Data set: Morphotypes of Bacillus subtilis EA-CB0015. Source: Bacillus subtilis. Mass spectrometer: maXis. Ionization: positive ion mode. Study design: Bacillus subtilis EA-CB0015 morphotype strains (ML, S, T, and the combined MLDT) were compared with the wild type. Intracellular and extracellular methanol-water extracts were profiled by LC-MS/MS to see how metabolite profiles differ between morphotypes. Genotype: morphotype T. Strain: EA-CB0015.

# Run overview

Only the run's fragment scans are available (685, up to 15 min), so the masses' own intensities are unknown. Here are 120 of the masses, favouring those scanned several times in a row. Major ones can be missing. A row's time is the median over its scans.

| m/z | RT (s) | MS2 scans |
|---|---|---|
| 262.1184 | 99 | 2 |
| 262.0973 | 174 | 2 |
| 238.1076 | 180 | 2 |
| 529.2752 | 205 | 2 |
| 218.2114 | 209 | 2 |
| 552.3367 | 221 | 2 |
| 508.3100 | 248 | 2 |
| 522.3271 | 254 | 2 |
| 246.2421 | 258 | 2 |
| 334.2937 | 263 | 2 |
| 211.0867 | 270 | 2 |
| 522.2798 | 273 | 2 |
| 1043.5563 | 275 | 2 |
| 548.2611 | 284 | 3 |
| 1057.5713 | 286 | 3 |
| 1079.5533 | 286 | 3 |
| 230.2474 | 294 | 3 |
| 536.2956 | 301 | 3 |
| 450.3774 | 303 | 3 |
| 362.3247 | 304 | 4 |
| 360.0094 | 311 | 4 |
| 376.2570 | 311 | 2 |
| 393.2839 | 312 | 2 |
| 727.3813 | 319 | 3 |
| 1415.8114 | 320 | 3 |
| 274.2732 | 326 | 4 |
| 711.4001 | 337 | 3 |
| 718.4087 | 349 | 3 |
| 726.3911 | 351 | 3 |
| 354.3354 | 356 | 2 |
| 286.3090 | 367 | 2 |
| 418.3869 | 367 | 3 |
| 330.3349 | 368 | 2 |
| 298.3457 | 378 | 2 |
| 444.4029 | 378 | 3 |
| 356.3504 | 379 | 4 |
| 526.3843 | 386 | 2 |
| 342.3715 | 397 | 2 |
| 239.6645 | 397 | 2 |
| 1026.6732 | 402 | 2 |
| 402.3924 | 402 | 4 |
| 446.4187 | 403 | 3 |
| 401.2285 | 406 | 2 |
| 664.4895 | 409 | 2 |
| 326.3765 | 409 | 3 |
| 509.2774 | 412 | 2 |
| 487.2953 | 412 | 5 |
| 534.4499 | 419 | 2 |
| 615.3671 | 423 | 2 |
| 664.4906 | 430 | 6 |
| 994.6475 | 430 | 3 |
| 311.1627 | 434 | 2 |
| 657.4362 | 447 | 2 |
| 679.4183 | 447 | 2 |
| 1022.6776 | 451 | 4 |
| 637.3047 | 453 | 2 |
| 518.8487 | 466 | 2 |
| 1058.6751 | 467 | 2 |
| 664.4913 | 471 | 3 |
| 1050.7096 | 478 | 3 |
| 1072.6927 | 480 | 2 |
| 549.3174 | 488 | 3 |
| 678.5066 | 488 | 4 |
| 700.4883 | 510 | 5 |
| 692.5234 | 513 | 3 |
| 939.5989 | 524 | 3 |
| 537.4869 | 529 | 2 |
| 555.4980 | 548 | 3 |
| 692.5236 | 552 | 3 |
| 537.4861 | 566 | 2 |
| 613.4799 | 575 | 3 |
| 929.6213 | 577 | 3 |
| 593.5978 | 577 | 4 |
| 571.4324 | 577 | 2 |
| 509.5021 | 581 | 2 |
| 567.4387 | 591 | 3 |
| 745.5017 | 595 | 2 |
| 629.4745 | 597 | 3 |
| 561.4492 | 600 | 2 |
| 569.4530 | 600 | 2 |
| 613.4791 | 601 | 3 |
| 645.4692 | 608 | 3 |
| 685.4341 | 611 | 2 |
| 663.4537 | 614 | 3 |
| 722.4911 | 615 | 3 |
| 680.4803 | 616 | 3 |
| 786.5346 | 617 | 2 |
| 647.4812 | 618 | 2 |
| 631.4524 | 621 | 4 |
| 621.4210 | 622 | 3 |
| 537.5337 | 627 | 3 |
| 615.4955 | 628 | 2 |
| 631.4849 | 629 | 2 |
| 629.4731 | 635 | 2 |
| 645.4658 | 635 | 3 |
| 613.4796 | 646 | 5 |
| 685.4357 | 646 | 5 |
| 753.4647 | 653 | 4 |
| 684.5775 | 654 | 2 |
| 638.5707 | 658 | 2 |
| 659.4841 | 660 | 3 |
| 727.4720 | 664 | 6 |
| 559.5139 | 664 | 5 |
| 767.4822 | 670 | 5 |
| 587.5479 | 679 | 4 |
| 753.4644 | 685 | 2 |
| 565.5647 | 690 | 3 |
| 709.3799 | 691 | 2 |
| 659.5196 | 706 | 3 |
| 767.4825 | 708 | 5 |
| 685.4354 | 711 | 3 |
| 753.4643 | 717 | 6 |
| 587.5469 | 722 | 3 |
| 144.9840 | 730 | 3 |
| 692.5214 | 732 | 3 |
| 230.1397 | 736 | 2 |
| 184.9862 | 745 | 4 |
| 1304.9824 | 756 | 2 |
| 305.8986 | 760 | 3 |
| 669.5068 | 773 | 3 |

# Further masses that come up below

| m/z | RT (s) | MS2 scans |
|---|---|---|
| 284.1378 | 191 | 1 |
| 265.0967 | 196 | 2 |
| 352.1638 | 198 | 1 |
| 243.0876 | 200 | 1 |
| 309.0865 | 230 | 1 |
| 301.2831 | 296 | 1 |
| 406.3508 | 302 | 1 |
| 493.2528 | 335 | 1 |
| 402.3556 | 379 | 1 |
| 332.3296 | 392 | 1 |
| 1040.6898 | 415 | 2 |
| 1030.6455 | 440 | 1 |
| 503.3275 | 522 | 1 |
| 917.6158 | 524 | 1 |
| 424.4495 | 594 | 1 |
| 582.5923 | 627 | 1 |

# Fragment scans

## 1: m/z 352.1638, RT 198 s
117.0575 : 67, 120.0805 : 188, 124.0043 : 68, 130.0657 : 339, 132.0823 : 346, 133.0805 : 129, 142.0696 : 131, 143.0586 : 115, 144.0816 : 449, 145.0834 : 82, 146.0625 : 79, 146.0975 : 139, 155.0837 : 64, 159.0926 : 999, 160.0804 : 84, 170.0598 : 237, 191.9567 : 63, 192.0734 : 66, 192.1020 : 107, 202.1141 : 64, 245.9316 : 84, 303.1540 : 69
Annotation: Trp-Phe, NC(Cc1c[nH]c2ccccc12)C(=O)NC(Cc1ccccc1)C(=O)O or a close isomer (C20H21N3O3, [M+H]+).
Peak assignments:
- 120.0805 C8H10N+
- 130.0657 C9H8N+
- 132.0823 C9H10N+
- 144.0816 C10H10N+
- 146.0975 C10H12N+
- 159.0926 C10H11N2+ (loss of C10H11NO3)
- 170.0598 C11H8NO+ (loss of C9H14N2O2)
- 192.1020 C11H14NO2+ (loss of C9H8N2O)

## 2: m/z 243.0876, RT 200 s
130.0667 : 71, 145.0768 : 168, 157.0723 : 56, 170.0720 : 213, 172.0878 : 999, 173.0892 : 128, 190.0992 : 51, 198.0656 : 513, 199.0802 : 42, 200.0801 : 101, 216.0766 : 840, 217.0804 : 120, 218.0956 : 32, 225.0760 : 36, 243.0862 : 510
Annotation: C12H10N4O2, seen as [M+H]+. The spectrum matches lumichrome, c12cc(C)c(C)cc1nc1c(=O)[nH]c(=O)[nH]c1n2 (MSI level 2).
Peak assignments:
- 130.0667 C9H8N+ (loss of C3H3N3O2)
- 145.0768 C9H9N2+ (loss of C3H2N2O2)
- 170.0720 C10H8N3+ (loss of C2H3NO2)
- 172.0878 C10H10N3+ (loss of C2HNO2)
- 198.0656 C11H8N3O+ (loss of CH3NO)
- 216.0766 C11H10N3O2+ (loss of HCN)
- 225.0760 C12H9N4O+ (loss of H2O)
- 243.0862 precursor

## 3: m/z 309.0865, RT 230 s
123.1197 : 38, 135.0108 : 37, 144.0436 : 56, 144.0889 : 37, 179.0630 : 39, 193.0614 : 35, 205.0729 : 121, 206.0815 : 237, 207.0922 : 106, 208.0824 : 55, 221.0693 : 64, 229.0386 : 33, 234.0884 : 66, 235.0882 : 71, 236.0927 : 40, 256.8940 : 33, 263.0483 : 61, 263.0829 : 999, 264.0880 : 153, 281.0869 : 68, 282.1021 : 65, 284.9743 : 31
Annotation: Likely Flazin, O=C(O)c1cc2c([nH]c3ccccc32)c(-c2ccc(CO)o2)n1 (C17H12N2O4, [M+H]+).
Structure candidates for C17H12N2O4 [M+H]+, most likely first:
- Flazin, O=C(O)c1cc2c([nH]c3ccccc32)c(-c2ccc(CO)o2)n1: 0.79
- other: 0.21
Peak assignments:
- 144.0436 C9H6NO+ (loss of C8H7NO3)
- 207.0922 C14H11N2+ (loss of C3H2O4)
- 235.0882 C15H11N2O+ (loss of C2H2O3)
- 263.0829 C16H11N2O2+ (loss of CH2O2)

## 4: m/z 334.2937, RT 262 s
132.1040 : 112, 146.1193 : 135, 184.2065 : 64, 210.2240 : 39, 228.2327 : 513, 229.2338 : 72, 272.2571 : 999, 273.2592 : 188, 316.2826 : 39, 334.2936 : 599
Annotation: [M+H]+ of C18H39NO4; probably 2-[2-[decyl-[2-(2-hydroxyethoxy)ethyl]amino]ethoxy]ethanol, CCCCCCCCCCN(CCOCCO)CCOCCO or a near isomer.
Peak assignments:
- 146.1193 C7H16NO2+ (loss of C11H24O2)
- 184.2065 C12H26N+ (loss of C6H14O4)
- 228.2327 C14H30NO+ (loss of C4H10O3)
- 272.2571 C16H34NO2+ (loss of C2H6O2)
- 334.2936 precursor

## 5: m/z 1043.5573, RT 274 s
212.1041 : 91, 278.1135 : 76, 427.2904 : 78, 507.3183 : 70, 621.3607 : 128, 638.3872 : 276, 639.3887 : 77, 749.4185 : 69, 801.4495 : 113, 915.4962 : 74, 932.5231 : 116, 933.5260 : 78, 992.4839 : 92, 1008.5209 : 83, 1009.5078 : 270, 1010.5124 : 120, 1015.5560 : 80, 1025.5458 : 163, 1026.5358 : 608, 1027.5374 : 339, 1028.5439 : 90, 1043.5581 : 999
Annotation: Tentatively epichlicin, CCCCCCCCCCCC1CC(=O)NC(CC(N)=O)C(=O)NC(Cc2ccc(O)cc2)C(=O)NC(CC(N)=O)C(=O)NC(CCC(N)=O)C(=O)NC(CO)C(=O)NC(CC(N)=O)C(=O)N2CCCC2C(=O)N1 or a related isomer (C48H74N12O14, [M+H]+).
Peak assignments:
- 212.1041 C9H14N3O3+
- 1008.5209 C48H70N11O13+ (loss of H2O + NH3)
- 1009.5078 C47H69N12O13+
- 1015.5560 C47H75N12O13+ (loss of CO)
- 1025.5458 C48H73N12O13+ (loss of H2O)
- 1026.5358 C48H72N11O14+ (loss of NH3)
- 1043.5581 precursor

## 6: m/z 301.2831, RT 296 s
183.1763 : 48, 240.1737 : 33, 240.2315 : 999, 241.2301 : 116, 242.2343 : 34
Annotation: [M+H]+ of C17H36N2O2; probably lauramidopropyl dimethylamine oxide, CCCCCCCCCCCC(=O)NCCC[N+](C)(C)[O-] or a near isomer.
Peak assignments:
- 183.1763 C12H23O+ (loss of C5H14N2O)
- 240.2315 C15H30NO+ (loss of C2H7NO)
- 241.2301 C14H29N2O+ (loss of C3H8O)

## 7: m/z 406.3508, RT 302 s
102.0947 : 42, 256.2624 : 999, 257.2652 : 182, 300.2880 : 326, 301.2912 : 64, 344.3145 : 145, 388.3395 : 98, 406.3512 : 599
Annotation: [M+H]+ of C22H47NO5; probably CCCCCCCCCCCCN(CCO)CCOCCOCCOCCO or a near isomer.
Peak assignments:
- 256.2624 C16H34NO+ (loss of C6H14O4)
- 300.2880 C18H38NO2+ (loss of C4H10O3)
- 344.3145 C20H42NO3+ (loss of C2H6O2)
- 406.3512 precursor

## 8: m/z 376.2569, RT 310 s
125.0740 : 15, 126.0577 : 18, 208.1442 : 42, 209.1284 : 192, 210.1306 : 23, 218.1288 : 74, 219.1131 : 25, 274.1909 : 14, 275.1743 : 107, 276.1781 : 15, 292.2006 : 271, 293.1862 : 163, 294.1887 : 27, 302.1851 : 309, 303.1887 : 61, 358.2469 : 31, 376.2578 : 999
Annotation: Likely CC(C)(C)C(=O)Nc1cc(NC(=O)C(C)(C)C)cc(NC(=O)C(C)(C)C)c1 (C21H33N3O3, [M+H]+).
Structure candidates for C21H33N3O3 [M+H]+, most likely first:
- CC(C)(C)C(=O)Nc1cc(NC(=O)C(C)(C)C)cc(NC(=O)C(C)(C)C)c1: 0.71
- other: 0.29
Peak assignments:
- 208.1442 C11H18N3O+ (loss of C10H16O2)
- 209.1284 C11H17N2O2+ (loss of C10H17NO)
- 218.1288 C12H16N3O+ (loss of C9H18O2)
- 219.1131 C12H15N2O2+ (loss of C9H19NO)
- 274.1909 C16H24N3O+ (loss of C5H10O2)
- 275.1743 C16H23N2O2+ (piece *c1cc(NC(=O)C(C)(C)C)cc(NC(=O)C(C)(C)C)c1)
- 292.2006 C16H26N3O2+ (piece *Nc1cc(NC(=O)C(C)(C)C)cc(NC(=O)C(C)(C)C)c1)
- 293.1862 C16H25N2O3+ (loss of C5H9N)
- 302.1851 C17H24N3O2+ (loss of C4H10O)
- 358.2469 C21H32N3O2+ (loss of H2O)
- 376.2578 precursor

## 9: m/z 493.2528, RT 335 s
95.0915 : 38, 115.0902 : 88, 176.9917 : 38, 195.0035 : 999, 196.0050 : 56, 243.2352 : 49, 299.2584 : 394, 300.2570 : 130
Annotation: Likely the lipid LPG 15:0 (C21H43O9P, [M+Na]+).
Peak assignments:
- 195.0035 C3H9NaO6P+
- 299.2584 C18H35O3+ (loss of C3H8NaO6P)

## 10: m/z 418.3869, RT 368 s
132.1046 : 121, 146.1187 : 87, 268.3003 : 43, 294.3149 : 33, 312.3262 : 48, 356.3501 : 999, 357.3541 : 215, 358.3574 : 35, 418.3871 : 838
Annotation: Tentatively CCCCCCCCCCCCCCCCN(CCOCCO)CCOCCO or a related isomer (C24H51NO4, [M+H]+). Likely class: Organonitrogen compounds.
Peak assignments:
- 146.1187 C7H16NO2+
- 268.3003 C18H38N+ (loss of C6H14O4)
- 312.3262 C20H42NO+ (loss of C4H10O3)
- 356.3501 C22H46NO2+ (loss of C2H6O2)
- 418.3871 precursor

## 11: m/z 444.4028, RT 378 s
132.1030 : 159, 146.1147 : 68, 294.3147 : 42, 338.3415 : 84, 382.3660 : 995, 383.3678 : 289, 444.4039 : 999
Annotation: Tentatively CCCCCCCCC=CCCCCCCCCN(CCOCCO)CCOCCO or a related isomer (C26H53NO4, [M+H]+).
Peak assignments:
- 132.1030 C6H14NO2+
- 294.3147 C20H40N+ (loss of C6H14O4)
- 338.3415 C22H44NO+ (loss of C4H10O3)
- 382.3660 C24H48NO2+ (loss of C2H6O2)
- 444.4039 precursor

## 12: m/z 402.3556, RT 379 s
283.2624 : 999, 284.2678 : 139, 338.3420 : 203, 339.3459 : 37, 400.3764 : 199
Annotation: Tentatively 2-hexadecanoyloxyethyl-bis(2-hydroxyethyl)-methylazanium, CCCCCCCCCCCCCCCC(=O)OCC[N+](C)(CCO)CCO or a related isomer (C23H48NO4, [M]+). A better scan would help confirm this.
Peak assignments:
- 283.2624 C18H35O2+ (loss of C5H13NO2)
- 338.3420 C22H44NO+ (loss of CH2O2 + H2O)

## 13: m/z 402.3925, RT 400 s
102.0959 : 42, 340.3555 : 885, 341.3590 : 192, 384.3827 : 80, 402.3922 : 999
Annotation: Tentatively 2-[2-(2-hydroxyethoxy)ethyl-octadecylamino]ethanol, CCCCCCCCCCCCCCCCCCN(CCO)CCOCCO or a related isomer (C24H51NO3, [M+H]+).
Peak assignments:
- 340.3555 C22H46NO+ (loss of C2H6O2)
- 384.3827 C24H50NO2+ (loss of H2O)
- 402.3922 precursor

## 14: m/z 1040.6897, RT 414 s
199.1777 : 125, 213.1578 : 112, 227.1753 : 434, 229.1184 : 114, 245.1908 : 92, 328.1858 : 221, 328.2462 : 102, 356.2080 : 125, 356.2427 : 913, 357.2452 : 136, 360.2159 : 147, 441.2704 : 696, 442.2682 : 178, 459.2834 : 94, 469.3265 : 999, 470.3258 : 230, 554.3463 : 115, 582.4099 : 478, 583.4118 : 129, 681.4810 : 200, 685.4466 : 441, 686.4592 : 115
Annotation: Tentatively CC(C)CCCCCCCCC(O)CC(=O)NC(CCC(=O)O)C(=O)NC(CC(C)C)C(=O)NC(CC(C)C)C(=O)NC(C(=O)NC(CC(=O)O)C(=O)NC(CC(C)C)C(=O)NC(CC(C)C)C(=O)O)C(C)C or a related isomer (C52H93N7O14, [M+H]+).
Structure candidates for C52H93N7O14 [M+H]+, most likely first:
- CC(C)CCCCCCCCC(O)CC(=O)NC(CCC(=O)O)C(=O)NC(CC(C)C)C(=O)NC(CC(C)C)C(=O)NC(C(=O)NC(CC(=O)O)C(=O)NC(CC(C)C)C(=O)NC(CC(C)C)C(=O)O)C(C)C: 0.10
- Gageostatin A, CCC(C)CCCCCCCC(O)CC(=O)NC(CCC(=O)O)C(=O)NC(CC(C)C)C(=O)NC(CC(C)C)C(=O)NC(C(=O)NC(CC(=O)O)C(=O)NC(CC(C)C)C(=O)NC(CC(C)C)C(=O)O)C(C)C: 0.08
- CCCCCCCCCCCC(O)CC(=O)NC(CCC(=O)O)C(=O)NC(CC(C)C)C(=O)NC(CC(C)C)C(=O)NC(C(=O)NC(CC(=O)O)C(=O)NC(CC(C)C)C(=O)NC(CC(C)C)C(=O)O)C(C)C: 0.07
- other: 0.75
Peak assignments:
- 227.1753 C12H23N2O2+
- 245.1908 C17H25O+

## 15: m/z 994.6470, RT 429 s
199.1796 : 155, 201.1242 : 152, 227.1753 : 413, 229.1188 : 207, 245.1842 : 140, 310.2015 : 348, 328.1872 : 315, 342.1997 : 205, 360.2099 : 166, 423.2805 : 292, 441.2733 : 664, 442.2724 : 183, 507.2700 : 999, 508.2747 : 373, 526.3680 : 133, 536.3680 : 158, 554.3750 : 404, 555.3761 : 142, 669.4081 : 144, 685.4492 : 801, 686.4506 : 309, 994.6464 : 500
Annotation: Tentatively Lipopeptide NO, CC(C)CCCCCCC1CC(=O)NC(CCC(=O)O)C(=O)NC(CC(C)C)C(=O)NC(CC(C)C)C(=O)NC(C(C)C)C(=O)NC(CC(=O)O)C(=O)NC(CC(C)C)C(=O)NC(CC(C)C)C(=O)O1 or a related isomer (C50H87N7O13, [M+H]+). A better scan would help confirm this.
Peak assignments:
- 201.1242 C9H17N2O3+
- 227.1753 C12H23N2O2+
- 994.6464 precursor

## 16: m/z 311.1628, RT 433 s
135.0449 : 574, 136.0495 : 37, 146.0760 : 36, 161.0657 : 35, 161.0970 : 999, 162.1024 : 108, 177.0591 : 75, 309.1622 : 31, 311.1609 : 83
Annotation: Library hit: Avobenzone; C20H22O3; [M+H]+; COc1ccc(C(=O)CC(=O)c2ccc(C(C)(C)C)cc2)cc1.
Peak assignments:
- 135.0449 C8H7O2+ methylenedioxybenzyl or methoxybenzoyl
- 161.0970 C11H13O+ (piece *C(=O)c1ccc(C(C)(C)C)cc1)

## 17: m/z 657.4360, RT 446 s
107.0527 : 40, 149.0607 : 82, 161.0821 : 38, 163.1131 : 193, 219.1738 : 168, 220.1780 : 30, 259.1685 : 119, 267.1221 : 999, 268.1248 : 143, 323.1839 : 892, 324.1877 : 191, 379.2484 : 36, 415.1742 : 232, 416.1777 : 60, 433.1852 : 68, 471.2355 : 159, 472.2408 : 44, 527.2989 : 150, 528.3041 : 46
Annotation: Tentatively CC(C)(C)c1cc(CCC(=O)OCC(CO)(CO)COC(=O)CCc2cc(C(C)(C)C)c(O)c(C(C)(C)C)c2)cc(C(C)(C)C)c1O (C39H60O8, [M+H]+).
Structure candidates for C39H60O8 [M+H]+, most likely first:
- CC(C)(C)c1cc(CCC(=O)OCC(CO)(CO)COC(=O)CCc2cc(C(C)(C)C)c(O)c(C(C)(C)C)c2)cc(C(C)(C)C)c1O: 0.65
- CC(C)(C)c1cc(CCC(=O)OCC(C)(COC(=O)CCc2cc(C(C)(C)C)c(O)c(C(C)(C)C)c2)C(O)O)cc(C(C)(C)C)c1O: 0.07
- other: 0.28
Peak assignments:
- 149.0607 C9H9O2+
- 163.1131 C11H15O+
- 219.1738 C15H23O+
- 259.1685 C17H23O2+
- 267.1221 C14H19O5+
- 323.1839 C18H27O5+
- 415.1742 C23H27O7+
- 433.1852 C23H29O8+
- 471.2355 C27H35O7+ (loss of C12H26O)
- 527.2989 C31H43O7+ (loss of C8H18O)

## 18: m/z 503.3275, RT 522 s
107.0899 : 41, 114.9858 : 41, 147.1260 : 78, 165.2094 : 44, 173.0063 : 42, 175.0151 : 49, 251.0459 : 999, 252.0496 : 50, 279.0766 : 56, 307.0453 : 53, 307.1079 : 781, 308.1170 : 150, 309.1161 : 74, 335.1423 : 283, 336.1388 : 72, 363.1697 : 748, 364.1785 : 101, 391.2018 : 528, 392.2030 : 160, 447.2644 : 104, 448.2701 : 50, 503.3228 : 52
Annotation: Tentatively bis(2,4-ditert-butylphenyl) ethyl phosphate, CCOP(=O)(Oc1ccc(C(C)(C)C)cc1C(C)(C)C)Oc1ccc(C(C)(C)C)cc1C(C)(C)C (C30H47O4P, [M+H]+). Likely class: Organic phosphoric acids and derivatives. A better scan would help confirm this.
Structure candidates for C30H47O4P [M+H]+, most likely first:
- bis(2,4-ditert-butylphenyl) ethyl phosphate, CCOP(=O)(Oc1ccc(C(C)(C)C)cc1C(C)(C)C)Oc1ccc(C(C)(C)C)cc1C(C)(C)C: 0.60
- other: 0.40
Peak assignments:
- 175.0151 C6H8O4P+
- 251.0459 C12H12O4P+
- 279.0766 C14H16O4P+
- 307.1079 C16H20O4P+ (loss of C14H28)
- 335.1423 C18H24O4P+ (loss of C12H24)
- 363.1697 C20H28O4P+ (loss of C10H20)
- 391.2018 C22H32O4P+ (loss of C8H16)
- 447.2644 C26H40O4P+ (loss of C4H8)

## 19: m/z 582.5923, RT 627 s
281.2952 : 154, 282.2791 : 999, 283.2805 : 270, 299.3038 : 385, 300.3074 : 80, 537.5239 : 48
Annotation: Tentatively N-[2-(hexadecanoylamino)ethyl]octadecanamide, CCCCCCCCCCCCCCCCCC(=O)NCCNC(=O)CCCCCCCCCCCCCCC or a related isomer (C36H72N2O2, [M+NH4]+).
Peak assignments:
- 281.2952 C18H37N2+
- 282.2791 C18H36NO+
- 299.3038 C18H39N2O+

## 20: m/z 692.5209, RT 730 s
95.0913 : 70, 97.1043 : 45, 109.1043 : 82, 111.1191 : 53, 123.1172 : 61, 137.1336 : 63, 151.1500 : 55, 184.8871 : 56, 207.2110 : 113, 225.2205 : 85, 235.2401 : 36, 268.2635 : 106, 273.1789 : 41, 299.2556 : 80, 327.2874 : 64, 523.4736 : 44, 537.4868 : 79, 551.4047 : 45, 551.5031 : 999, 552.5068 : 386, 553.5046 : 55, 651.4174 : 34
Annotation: Level 3: PE 32:0 | C37H74NO8P | [M+H]+.
Peak assignments:
- 123.1172 C9H15+
- 137.1336 C10H17+
- 151.1500 C11H19+
- 207.2110 C15H27+
- 225.2205 C15H29O+
- 268.2635 C17H34NO+
- 327.2874 C20H39O3+
- 523.4736 C33H63O4+ (loss of C4H12NO4P)
- 537.4868 C34H65O4+ (loss of C3H10NO4P)
- 551.4047 C29H60O7P+ (loss of C8H15NO)
- 551.5031 C35H67O4+ (loss of C2H8NO4P)

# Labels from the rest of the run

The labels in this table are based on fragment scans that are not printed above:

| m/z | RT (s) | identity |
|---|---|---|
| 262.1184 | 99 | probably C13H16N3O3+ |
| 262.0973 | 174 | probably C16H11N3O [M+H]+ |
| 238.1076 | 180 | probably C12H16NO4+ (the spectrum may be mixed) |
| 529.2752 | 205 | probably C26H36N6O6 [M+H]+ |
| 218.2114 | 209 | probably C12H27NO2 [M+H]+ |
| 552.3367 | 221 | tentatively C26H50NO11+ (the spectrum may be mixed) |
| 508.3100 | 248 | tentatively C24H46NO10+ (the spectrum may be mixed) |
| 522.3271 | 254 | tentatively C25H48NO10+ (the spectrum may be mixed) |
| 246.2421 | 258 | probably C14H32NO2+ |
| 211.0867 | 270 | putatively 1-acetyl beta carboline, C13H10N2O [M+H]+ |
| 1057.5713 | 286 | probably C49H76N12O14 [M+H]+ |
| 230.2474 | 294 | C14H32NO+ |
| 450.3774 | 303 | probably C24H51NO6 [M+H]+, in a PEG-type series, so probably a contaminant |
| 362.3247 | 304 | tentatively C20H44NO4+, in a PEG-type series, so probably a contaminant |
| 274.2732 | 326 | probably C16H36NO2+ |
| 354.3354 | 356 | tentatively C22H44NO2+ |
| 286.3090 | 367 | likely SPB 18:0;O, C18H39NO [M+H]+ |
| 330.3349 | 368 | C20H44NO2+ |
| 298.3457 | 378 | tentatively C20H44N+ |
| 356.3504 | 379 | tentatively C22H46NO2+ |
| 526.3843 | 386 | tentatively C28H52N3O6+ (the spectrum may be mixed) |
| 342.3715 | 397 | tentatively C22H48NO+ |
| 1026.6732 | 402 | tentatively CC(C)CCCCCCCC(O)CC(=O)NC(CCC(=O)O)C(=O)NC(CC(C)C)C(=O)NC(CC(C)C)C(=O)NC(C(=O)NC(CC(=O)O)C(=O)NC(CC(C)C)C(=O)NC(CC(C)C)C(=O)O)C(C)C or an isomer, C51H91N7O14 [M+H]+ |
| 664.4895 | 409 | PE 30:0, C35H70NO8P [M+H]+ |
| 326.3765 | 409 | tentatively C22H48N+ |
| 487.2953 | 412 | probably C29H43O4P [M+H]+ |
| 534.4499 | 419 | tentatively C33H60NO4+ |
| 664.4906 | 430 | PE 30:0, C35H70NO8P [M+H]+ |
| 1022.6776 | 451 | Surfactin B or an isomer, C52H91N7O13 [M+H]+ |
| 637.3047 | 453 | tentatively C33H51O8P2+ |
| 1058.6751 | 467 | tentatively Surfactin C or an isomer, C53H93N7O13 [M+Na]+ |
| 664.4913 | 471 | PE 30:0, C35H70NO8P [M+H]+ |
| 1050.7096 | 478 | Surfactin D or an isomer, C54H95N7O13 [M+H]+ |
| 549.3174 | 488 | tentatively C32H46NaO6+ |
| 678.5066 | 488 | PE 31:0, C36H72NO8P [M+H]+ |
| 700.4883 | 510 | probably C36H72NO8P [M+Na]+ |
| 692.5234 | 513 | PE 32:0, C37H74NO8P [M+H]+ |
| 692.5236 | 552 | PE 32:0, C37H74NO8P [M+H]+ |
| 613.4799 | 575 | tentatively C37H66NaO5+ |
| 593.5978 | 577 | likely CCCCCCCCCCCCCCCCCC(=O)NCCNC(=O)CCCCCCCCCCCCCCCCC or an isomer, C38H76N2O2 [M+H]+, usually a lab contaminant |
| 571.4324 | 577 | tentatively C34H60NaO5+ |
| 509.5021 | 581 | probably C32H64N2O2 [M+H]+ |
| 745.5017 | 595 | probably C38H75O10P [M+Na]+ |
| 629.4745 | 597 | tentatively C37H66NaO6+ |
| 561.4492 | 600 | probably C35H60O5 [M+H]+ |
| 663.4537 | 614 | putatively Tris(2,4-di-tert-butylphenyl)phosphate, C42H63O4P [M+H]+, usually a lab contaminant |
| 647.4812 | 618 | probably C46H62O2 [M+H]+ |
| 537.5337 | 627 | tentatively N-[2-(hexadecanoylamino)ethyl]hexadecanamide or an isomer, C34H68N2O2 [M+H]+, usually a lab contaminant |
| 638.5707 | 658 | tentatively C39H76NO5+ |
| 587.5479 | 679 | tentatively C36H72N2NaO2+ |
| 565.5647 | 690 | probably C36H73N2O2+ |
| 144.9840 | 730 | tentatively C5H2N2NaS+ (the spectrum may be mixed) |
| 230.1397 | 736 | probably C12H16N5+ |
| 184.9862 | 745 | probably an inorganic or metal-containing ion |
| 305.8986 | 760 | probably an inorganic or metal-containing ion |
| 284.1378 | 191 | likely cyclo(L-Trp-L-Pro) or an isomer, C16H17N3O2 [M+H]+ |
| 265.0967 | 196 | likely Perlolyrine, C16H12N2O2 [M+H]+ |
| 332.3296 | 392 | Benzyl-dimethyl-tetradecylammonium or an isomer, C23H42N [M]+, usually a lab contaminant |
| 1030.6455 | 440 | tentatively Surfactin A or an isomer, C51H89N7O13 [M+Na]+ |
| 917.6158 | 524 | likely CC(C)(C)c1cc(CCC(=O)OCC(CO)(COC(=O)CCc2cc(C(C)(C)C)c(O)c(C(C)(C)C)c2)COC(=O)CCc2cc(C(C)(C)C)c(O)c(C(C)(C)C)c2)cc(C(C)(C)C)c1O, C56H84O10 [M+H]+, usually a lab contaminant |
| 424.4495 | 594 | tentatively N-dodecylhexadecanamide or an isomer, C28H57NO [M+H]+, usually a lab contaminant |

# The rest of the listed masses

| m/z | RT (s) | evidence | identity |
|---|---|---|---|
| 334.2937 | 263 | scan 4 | likely 2-[2-[decyl-[2-(2-hydroxyethoxy)ethyl]amino]ethoxy]ethanol or an isomer, C18H39NO4 [M+H]+, usually a lab contaminant |
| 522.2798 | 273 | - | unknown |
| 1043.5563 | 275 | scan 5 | tentatively epichlicin or an isomer, C48H74N12O14 [M+H]+ |
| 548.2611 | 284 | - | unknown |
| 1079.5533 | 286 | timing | probably [M+Na]+ of the molecule that gives 1057.5713 (C49H76N12O14) |
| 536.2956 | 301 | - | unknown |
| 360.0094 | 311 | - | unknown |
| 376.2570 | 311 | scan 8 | likely CC(C)(C)C(=O)Nc1cc(NC(=O)C(C)(C)C)cc(NC(=O)C(C)(C)C)c1, C21H33N3O3 [M+H]+, usually a lab contaminant |
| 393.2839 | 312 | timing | probably [M+NH4]+ of the molecule that gives 376.2570 (C21H33N3O3), usually a lab contaminant |
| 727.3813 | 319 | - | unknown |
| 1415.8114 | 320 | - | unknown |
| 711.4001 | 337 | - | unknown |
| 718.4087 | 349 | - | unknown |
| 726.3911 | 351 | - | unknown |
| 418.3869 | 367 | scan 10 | tentatively CCCCCCCCCCCCCCCCN(CCOCCO)CCOCCO or an isomer, C24H51NO4 [M+H]+, usually a lab contaminant |
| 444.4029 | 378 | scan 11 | tentatively CCCCCCCCC=CCCCCCCCCN(CCOCCO)CCOCCO or an isomer, C26H53NO4 [M+H]+, usually a lab contaminant |
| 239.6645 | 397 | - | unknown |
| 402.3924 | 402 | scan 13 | tentatively 2-[2-(2-hydroxyethoxy)ethyl-octadecylamino]ethanol or an isomer, C24H51NO3 [M+H]+, usually a lab contaminant |
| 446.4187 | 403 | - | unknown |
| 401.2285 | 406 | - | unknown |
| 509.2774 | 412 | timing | probably [M+Na]+ of the molecule that gives 487.2953 (C29H43O4P) |
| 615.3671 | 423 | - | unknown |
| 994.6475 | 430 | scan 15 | tentatively Lipopeptide NO or an isomer, C50H87N7O13 [M+H]+ |
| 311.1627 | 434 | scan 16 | putatively Avobenzone, C20H22O3 [M+H]+ |
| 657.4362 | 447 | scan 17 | tentatively CC(C)(C)c1cc(CCC(=O)OCC(CO)(CO)COC(=O)CCc2cc(C(C)(C)C)c(O)c(C(C)(C)C)c2)cc(C(C)(C)C)c1O, C39H60O8 [M+H]+, usually a lab contaminant |
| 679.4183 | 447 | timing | probably [M+Na]+ of the molecule that gives 657.4362 (C39H60O8), usually a lab contaminant |
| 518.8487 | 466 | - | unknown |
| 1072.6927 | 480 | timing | probably [M+Na]+ of the molecule that gives 1050.7096 (Surfactin D or an isomer) |
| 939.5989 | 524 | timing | probably [M+Na]+ of the molecule that gives 917.6158 (C56H84O10), usually a lab contaminant |
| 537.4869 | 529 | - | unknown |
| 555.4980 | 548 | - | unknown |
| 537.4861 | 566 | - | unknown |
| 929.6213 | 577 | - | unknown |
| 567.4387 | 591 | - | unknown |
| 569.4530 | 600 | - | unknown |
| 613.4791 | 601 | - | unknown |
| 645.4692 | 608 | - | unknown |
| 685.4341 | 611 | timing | probably [M+Na]+ of the molecule that gives 663.4537 (putatively Tris(2,4-di-tert-butylphenyl)phosphate), usually a lab contaminant |
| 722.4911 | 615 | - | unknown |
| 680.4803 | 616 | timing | probably [M+NH4]+ of the molecule that gives 663.4537 (putatively Tris(2,4-di-tert-butylphenyl)phosphate), usually a lab contaminant |
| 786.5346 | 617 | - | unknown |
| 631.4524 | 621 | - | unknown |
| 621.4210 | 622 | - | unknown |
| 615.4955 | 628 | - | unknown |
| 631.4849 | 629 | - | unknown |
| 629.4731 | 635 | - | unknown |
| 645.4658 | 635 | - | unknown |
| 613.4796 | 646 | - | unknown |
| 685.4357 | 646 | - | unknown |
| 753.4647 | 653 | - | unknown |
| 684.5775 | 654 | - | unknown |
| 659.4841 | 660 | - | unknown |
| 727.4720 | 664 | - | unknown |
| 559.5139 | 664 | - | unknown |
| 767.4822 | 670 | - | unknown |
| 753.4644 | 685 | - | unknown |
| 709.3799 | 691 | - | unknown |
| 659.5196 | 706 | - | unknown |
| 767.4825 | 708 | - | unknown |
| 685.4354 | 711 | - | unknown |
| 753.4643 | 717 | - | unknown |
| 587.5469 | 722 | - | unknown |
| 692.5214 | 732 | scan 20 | PE 32:0, C37H74NO8P [M+H]+ |
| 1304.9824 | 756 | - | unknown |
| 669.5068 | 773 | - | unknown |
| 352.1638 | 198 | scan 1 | Trp-Phe or an isomer, C20H21N3O3 [M+H]+ |
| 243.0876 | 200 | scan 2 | putatively lumichrome, C12H10N4O2 [M+H]+ |
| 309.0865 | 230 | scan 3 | likely Flazin, C17H12N2O4 [M+H]+ |
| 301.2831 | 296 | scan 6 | likely lauramidopropyl dimethylamine oxide or an isomer, C17H36N2O2 [M+H]+, usually a lab contaminant |
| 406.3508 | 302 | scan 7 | likely CCCCCCCCCCCCN(CCO)CCOCCOCCOCCO or an isomer, C22H47NO5 [M+H]+, usually a lab contaminant |
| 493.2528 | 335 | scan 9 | likely LPG 15:0, C21H43O9P [M+Na]+ |
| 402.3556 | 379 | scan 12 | tentatively 2-hexadecanoyloxyethyl-bis(2-hydroxyethyl)-methylazanium or an isomer, C23H48NO4 [M]+, usually a lab contaminant |
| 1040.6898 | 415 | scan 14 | tentatively CC(C)CCCCCCCCC(O)CC(=O)NC(CCC(=O)O)C(=O)NC(CC(C)C)C(=O)NC(CC(C)C)C(=O)NC(C(=O)NC(CC(=O)O)C(=O)NC(CC(C)C)C(=O)NC(CC(C)C)C(=O)O)C(C)C or an isomer, C52H93N7O14 [M+H]+ |
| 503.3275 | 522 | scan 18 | tentatively bis(2,4-ditert-butylphenyl) ethyl phosphate, C30H47O4P [M+H]+, usually a lab contaminant |
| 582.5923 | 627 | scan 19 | tentatively N-[2-(hexadecanoylamino)ethyl]octadecanamide or an isomer, C36H72N2O2 [M+NH4]+, usually a lab contaminant |

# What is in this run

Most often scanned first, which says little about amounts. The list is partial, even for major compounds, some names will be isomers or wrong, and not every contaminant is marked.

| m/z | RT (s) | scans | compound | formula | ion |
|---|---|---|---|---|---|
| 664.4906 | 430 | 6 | PE 30:0 | C35H70NO8P | [M+H]+ |
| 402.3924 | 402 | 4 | tentatively 2-[2-(2-hydroxyethoxy)ethyl-octadecylamino]ethanol or an isomer, usually a lab contaminant | C24H51NO3 | [M+H]+ |
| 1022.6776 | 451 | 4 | Surfactin B or an isomer | C52H91N7O13 | [M+H]+ |
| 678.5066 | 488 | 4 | PE 31:0 | C36H72NO8P | [M+H]+ |
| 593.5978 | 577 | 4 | likely CCCCCCCCCCCCCCCCCC(=O)NCCNC(=O)CCCCCCCCCCCCCCCCC or an isomer, usually a lab contaminant | C38H76N2O2 | [M+H]+ |
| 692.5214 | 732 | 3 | PE 32:0 | C37H74NO8P | [M+H]+ |
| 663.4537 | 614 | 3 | putatively Tris(2,4-di-tert-butylphenyl)phosphate, usually a lab contaminant | C42H63O4P | [M+H]+ |
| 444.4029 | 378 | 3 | tentatively CCCCCCCCC=CCCCCCCCCN(CCOCCO)CCOCCO or an isomer, usually a lab contaminant | C26H53NO4 | [M+H]+ |
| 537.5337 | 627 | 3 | tentatively N-[2-(hexadecanoylamino)ethyl]hexadecanamide or an isomer, usually a lab contaminant | C34H68N2O2 | [M+H]+ |
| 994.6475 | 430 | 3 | tentatively Lipopeptide NO or an isomer | C50H87N7O13 | [M+H]+ |
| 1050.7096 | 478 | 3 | Surfactin D or an isomer | C54H95N7O13 | [M+H]+ |
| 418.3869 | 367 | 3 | tentatively CCCCCCCCCCCCCCCCN(CCOCCO)CCOCCO or an isomer, usually a lab contaminant | C24H51NO4 | [M+H]+ |
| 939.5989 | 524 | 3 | likely CC(C)(C)c1cc(CCC(=O)OCC(CO)(COC(=O)CCc2cc(C(C)(C)C)c(O)c(C(C)(C)C)c2)COC(=O)CCc2cc(C(C)(C)C)c(O)c(C(C)(C)C)c2)cc(C(C)(C)C)c1O, usually a lab contaminant | C56H84O10 | probably [M+Na]+ |
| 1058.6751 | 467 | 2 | tentatively Surfactin C or an isomer | C53H93N7O13 | [M+Na]+ |
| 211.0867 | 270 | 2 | putatively 1-acetyl beta carboline | C13H10N2O | [M+H]+ |
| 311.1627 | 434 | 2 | putatively Avobenzone | C20H22O3 | [M+H]+ |
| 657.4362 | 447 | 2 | tentatively CC(C)(C)c1cc(CCC(=O)OCC(CO)(CO)COC(=O)CCc2cc(C(C)(C)C)c(O)c(C(C)(C)C)c2)cc(C(C)(C)C)c1O, usually a lab contaminant | C39H60O8 | [M+H]+ |
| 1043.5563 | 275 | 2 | tentatively epichlicin or an isomer | C48H74N12O14 | [M+H]+ |
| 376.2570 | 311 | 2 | likely CC(C)(C)C(=O)Nc1cc(NC(=O)C(C)(C)C)cc(NC(=O)C(C)(C)C)c1, usually a lab contaminant | C21H33N3O3 | [M+H]+ |
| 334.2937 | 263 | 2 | likely 2-[2-[decyl-[2-(2-hydroxyethoxy)ethyl]amino]ethoxy]ethanol or an isomer, usually a lab contaminant | C18H39NO4 | [M+H]+ |
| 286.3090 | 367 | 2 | likely SPB 18:0;O | C18H39NO | [M+H]+ |
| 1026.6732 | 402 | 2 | tentatively CC(C)CCCCCCCC(O)CC(=O)NC(CCC(=O)O)C(=O)NC(CC(C)C)C(=O)NC(CC(C)C)C(=O)NC(C(=O)NC(CC(=O)O)C(=O)NC(CC(C)C)C(=O)NC(CC(C)C)C(=O)O)C(C)C or an isomer | C51H91N7O14 | [M+H]+ |
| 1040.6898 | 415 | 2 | tentatively CC(C)CCCCCCCCC(O)CC(=O)NC(CCC(=O)O)C(=O)NC(CC(C)C)C(=O)NC(CC(C)C)C(=O)NC(C(=O)NC(CC(=O)O)C(=O)NC(CC(C)C)C(=O)NC(CC(C)C)C(=O)O)C(C)C or an isomer | C52H93N7O14 | [M+H]+ |
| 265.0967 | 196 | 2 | likely Perlolyrine | C16H12N2O2 | [M+H]+ |
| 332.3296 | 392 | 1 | Benzyl-dimethyl-tetradecylammonium or an isomer, usually a lab contaminant | C23H42N | [M]+ |
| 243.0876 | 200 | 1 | putatively lumichrome | C12H10N4O2 | [M+H]+ |
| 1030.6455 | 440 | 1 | tentatively Surfactin A or an isomer | C51H89N7O13 | [M+Na]+ |
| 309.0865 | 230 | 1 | likely Flazin | C17H12N2O4 | [M+H]+ |
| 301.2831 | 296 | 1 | likely lauramidopropyl dimethylamine oxide or an isomer, usually a lab contaminant | C17H36N2O2 | [M+H]+ |
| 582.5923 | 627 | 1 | tentatively N-[2-(hexadecanoylamino)ethyl]octadecanamide or an isomer, usually a lab contaminant | C36H72N2O2 | [M+NH4]+ |
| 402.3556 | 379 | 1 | tentatively 2-hexadecanoyloxyethyl-bis(2-hydroxyethyl)-methylazanium or an isomer, usually a lab contaminant | C23H48NO4 | [M]+ |
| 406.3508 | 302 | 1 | likely CCCCCCCCCCCCN(CCO)CCOCCOCCOCCO or an isomer, usually a lab contaminant | C22H47NO5 | [M+H]+ |
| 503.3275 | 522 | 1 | tentatively bis(2,4-ditert-butylphenyl) ethyl phosphate, usually a lab contaminant | C30H47O4P | [M+H]+ |
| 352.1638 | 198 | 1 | Trp-Phe or an isomer | C20H21N3O3 | [M+H]+ |
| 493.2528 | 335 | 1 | likely LPG 15:0 | C21H43O9P | [M+Na]+ |
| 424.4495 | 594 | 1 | tentatively N-dodecylhexadecanamide or an isomer, usually a lab contaminant | C28H57NO | [M+H]+ |
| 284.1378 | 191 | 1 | likely cyclo(L-Trp-L-Pro) or an isomer | C16H17N3O2 | [M+H]+ |